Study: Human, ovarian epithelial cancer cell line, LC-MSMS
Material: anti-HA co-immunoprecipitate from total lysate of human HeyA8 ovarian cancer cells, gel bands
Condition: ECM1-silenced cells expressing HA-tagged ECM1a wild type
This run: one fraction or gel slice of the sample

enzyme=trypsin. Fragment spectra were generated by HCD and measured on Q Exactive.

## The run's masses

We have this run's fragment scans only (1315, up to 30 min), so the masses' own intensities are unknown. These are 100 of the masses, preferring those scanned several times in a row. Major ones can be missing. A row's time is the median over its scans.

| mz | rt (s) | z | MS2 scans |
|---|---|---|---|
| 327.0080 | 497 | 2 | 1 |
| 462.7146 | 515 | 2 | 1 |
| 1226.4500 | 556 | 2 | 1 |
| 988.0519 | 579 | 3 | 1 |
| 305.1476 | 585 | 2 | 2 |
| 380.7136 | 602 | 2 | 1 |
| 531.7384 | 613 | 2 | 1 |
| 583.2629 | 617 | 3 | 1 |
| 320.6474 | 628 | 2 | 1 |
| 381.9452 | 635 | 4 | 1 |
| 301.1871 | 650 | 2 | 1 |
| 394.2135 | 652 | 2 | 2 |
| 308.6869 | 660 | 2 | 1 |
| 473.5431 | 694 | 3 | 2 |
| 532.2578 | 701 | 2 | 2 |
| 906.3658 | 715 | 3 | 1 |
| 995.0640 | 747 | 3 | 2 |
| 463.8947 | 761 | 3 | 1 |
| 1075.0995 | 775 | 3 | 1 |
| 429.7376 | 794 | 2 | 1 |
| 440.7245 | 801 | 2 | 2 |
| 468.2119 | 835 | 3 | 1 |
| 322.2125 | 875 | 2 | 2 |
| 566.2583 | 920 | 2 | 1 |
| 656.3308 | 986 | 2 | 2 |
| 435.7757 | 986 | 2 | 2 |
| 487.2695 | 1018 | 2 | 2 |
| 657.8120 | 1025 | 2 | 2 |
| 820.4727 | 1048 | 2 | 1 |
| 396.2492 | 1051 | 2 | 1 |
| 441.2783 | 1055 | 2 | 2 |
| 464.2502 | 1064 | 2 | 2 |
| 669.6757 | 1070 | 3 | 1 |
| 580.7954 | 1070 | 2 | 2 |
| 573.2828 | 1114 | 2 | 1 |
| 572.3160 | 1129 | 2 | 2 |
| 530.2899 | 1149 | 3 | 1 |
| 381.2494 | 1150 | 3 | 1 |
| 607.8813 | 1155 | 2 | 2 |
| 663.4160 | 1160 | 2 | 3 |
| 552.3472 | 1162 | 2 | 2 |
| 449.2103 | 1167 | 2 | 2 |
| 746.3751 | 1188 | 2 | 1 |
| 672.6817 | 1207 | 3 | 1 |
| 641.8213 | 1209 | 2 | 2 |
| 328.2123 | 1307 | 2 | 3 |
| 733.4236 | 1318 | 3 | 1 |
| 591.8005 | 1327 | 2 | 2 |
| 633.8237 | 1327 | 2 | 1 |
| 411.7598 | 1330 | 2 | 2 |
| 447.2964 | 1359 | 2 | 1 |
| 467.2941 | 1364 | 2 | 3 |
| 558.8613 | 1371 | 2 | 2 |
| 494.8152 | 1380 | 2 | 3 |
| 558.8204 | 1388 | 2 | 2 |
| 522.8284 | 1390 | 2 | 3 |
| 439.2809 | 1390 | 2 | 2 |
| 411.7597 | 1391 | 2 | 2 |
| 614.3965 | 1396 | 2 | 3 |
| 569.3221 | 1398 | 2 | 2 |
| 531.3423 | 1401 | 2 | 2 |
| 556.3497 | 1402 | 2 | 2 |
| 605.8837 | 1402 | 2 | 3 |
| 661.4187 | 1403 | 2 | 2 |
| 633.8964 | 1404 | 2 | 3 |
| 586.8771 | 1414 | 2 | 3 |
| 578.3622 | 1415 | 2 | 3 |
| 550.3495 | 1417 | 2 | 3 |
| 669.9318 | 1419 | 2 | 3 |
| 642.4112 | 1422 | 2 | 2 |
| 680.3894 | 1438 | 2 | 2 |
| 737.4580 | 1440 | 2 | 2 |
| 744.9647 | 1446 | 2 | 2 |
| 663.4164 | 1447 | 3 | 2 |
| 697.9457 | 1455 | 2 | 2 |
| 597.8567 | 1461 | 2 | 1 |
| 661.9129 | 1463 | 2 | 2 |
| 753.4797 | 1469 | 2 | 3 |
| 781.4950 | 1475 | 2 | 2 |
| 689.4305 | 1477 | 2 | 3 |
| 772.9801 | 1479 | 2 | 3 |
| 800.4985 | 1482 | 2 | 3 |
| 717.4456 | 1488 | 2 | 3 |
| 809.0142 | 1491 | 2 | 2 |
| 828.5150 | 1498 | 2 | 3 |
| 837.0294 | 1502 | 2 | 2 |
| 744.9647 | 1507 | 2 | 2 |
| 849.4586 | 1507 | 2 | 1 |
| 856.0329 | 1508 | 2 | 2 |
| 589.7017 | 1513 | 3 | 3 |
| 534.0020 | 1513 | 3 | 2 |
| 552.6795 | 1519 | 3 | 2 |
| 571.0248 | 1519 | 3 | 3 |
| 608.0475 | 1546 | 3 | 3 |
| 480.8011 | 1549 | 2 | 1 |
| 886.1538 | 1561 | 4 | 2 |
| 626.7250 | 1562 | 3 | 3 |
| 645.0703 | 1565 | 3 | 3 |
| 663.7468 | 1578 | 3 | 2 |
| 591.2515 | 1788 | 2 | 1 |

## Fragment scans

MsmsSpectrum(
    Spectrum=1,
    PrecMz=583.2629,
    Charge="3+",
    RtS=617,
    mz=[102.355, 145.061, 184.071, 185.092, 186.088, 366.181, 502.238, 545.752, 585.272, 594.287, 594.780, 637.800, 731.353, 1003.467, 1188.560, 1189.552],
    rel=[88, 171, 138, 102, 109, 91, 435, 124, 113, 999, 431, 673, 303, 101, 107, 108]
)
Top hit: GSGSGQSPSSGQHGTGFGR
Reliability: probable, 90%
Peak labels:
731.35: y7
366.18: y7++
1003.47: y10
502.24: y10++
545.75: y11++
594.29: y12++
637.80: y13++
145.06: b2
585.27: y12-H2O++
184.07: b3-H2O
185.09: int. SP
186.09: int. GQ

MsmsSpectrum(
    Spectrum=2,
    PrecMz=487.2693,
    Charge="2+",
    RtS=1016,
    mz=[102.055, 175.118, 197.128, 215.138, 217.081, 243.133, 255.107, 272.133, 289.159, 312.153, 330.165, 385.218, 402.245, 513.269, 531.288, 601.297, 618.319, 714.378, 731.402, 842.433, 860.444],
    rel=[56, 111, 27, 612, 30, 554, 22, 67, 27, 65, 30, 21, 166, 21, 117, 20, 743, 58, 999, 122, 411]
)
Top hit: IEISELNR
Reliability: secure, 99%
Peak labels:
175.12: y1
289.16: y2
402.25: y3
531.29: y4
618.32: y5
731.40: y6
860.44: y7
243.13: b2
272.13: y2-NH3
385.22: y3-NH3
601.30: y5-NH3
714.38: y6-NH3
842.43: y7-H2O
215.14: a2
217.08: int. SE
312.15: int. EIS-H2O
330.17: int. EIS
102.06: immonium E

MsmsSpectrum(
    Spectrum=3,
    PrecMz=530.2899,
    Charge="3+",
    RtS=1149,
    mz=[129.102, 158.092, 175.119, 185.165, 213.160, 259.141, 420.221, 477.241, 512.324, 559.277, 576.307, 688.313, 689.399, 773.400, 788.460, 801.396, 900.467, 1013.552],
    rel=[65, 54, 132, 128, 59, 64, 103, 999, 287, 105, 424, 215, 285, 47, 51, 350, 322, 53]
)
Top hit: KSDIDEIVLVGGSTR
Reliability: secure, 99%
Peak labels:
175.12: y1
420.22: y4
477.24: y5
576.31: y6
689.40: y7
788.46: y8
559.28: b5
688.31: b6
801.40: b7
900.47: b8
1013.55: b9
158.09: y1-NH3
259.14: y2-NH3
773.40: a7
185.17: int. IV-CO
213.16: int. IV

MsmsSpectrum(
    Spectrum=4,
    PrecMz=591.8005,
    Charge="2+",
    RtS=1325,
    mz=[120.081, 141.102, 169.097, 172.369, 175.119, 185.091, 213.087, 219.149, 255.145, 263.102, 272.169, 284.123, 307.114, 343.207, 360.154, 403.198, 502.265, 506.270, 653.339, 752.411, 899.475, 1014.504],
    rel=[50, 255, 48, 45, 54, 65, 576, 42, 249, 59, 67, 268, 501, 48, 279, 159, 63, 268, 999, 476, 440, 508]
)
Top hit: APDFVFYAPR
Reliability: secure, 99%
Peak labels:
175.12: y1
272.17: y2
343.21: y3
506.27: y4
653.34: y5
752.41: y6
899.48: y7
1014.50: y8
169.10: b2
284.12: b3
255.15: y2-NH3
141.10: a2
185.09: int. PD-CO
213.09: int. PD
263.10: int. DF
360.15: int. PDF
120.08: immonium F

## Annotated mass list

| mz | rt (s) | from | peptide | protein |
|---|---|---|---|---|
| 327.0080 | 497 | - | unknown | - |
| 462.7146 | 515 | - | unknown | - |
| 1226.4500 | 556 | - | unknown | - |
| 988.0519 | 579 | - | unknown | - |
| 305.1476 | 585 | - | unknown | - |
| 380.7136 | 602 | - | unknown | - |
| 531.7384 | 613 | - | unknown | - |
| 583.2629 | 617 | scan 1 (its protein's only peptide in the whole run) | GSGSGQSPSSGQHGTGFGR | HRNR, a contaminant (rests on one peptide) |
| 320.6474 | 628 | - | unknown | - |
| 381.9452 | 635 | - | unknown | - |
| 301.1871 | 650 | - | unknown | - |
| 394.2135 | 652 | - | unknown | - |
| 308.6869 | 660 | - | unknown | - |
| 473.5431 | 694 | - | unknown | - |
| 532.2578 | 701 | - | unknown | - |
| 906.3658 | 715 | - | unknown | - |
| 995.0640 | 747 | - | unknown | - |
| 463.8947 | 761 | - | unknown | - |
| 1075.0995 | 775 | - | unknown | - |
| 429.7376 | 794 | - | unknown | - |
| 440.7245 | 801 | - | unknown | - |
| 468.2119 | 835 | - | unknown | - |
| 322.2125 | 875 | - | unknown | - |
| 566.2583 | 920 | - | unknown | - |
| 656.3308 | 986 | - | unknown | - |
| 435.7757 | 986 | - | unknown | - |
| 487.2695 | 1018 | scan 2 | IEISELNR | KRT1 (or a close relative), a contaminant |
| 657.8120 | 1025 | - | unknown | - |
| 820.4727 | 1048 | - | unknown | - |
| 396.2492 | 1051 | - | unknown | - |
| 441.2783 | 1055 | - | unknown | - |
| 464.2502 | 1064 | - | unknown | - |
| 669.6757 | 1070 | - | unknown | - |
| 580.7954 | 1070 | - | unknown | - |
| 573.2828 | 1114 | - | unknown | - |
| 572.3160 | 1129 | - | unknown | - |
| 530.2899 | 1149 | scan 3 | KSDIDEIVLVGGSTR | HSPA5 |
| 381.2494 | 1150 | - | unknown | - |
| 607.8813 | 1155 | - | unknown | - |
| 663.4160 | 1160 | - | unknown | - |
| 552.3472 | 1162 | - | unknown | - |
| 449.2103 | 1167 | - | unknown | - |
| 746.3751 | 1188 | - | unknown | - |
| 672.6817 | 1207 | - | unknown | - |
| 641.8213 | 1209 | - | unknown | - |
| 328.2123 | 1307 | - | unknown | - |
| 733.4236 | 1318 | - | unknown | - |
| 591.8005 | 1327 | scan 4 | APDFVFYAPR | MSN (or a close relative) |
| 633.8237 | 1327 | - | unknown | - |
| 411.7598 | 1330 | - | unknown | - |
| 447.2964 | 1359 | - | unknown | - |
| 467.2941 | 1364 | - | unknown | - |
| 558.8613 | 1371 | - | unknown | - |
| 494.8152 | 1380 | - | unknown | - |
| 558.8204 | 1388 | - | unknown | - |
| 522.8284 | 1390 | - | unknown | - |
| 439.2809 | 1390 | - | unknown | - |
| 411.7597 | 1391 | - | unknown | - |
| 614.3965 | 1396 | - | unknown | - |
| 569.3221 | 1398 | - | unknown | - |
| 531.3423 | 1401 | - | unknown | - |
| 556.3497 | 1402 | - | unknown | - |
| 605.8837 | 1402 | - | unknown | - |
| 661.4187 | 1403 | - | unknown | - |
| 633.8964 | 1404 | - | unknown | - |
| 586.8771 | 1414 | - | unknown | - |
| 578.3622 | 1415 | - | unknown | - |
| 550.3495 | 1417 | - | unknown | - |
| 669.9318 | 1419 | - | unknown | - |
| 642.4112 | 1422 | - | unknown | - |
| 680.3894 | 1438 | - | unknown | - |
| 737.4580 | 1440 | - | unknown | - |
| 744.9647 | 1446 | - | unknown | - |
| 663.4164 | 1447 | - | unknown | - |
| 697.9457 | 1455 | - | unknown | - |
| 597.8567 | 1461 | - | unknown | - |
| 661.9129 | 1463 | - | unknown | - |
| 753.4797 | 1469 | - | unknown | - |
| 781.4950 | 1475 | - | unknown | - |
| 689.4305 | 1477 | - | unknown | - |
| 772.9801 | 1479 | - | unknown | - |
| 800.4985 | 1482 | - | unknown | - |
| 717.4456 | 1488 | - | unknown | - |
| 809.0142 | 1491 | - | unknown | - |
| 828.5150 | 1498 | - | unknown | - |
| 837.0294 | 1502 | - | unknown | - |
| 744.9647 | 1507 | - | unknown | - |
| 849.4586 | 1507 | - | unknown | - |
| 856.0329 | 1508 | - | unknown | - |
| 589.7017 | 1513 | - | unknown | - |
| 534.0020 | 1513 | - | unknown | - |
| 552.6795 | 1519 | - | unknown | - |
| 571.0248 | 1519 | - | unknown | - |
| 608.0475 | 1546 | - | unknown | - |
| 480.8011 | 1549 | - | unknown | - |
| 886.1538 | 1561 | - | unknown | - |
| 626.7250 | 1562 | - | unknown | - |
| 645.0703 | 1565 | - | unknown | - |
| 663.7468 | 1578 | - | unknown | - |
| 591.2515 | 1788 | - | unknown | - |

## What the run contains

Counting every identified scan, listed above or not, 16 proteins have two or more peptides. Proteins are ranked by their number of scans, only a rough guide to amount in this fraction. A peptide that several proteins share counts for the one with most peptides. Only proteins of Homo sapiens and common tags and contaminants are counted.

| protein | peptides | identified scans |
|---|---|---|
| Moesin (MSN, P26038) | 12 | 13 |
| Endoplasmic reticulum chaperone BiP (HSPA5, P11021) | 11 | 13 |
| Keratin, type II cytoskeletal 1 (KRT1, P04264), a common contaminant | 11 | 11 |
| Keratin, type I cytoskeletal 9 (KRT9, P35527), a common contaminant | 8 | 9 |
| Prelamin-A/C (LMNA, P02545) | 6 | 6 |
| Keratin, type I cytoskeletal 10 (KRT10, P13645), a common contaminant | 6 | 6 |
| Extracellular matrix protein 1 (ECM1, Q16610) | 5 | 5 |
| Heat shock protein HSP 90-alpha (HSP90AA1, P07900) | 4 | 4 |
| Heat shock protein HSP 90-beta (HSP90AB1, P08238) | 4 | 4 |
| Trypsin (P00761, Sus scrofa), a common contaminant | 3 | 4 |
| Keratin, type II cytoskeletal 2 epidermal (KRT2, P35908), a common contaminant | 3 | 3 |
| Albumin (ALB, P02769, Bos taurus), a common contaminant | 3 | 3 |
| Glycine--tRNA ligase (GARS1, P41250) | 2 | 2 |
| Endoplasmin (HSP90B1, P14625) | 2 | 2 |
| Keratin, type I cytoskeletal 14 (KRT14, P02533), a common contaminant | 2 | 2 |
| Nucleolin (NCL, P19338) | 2 | 2 |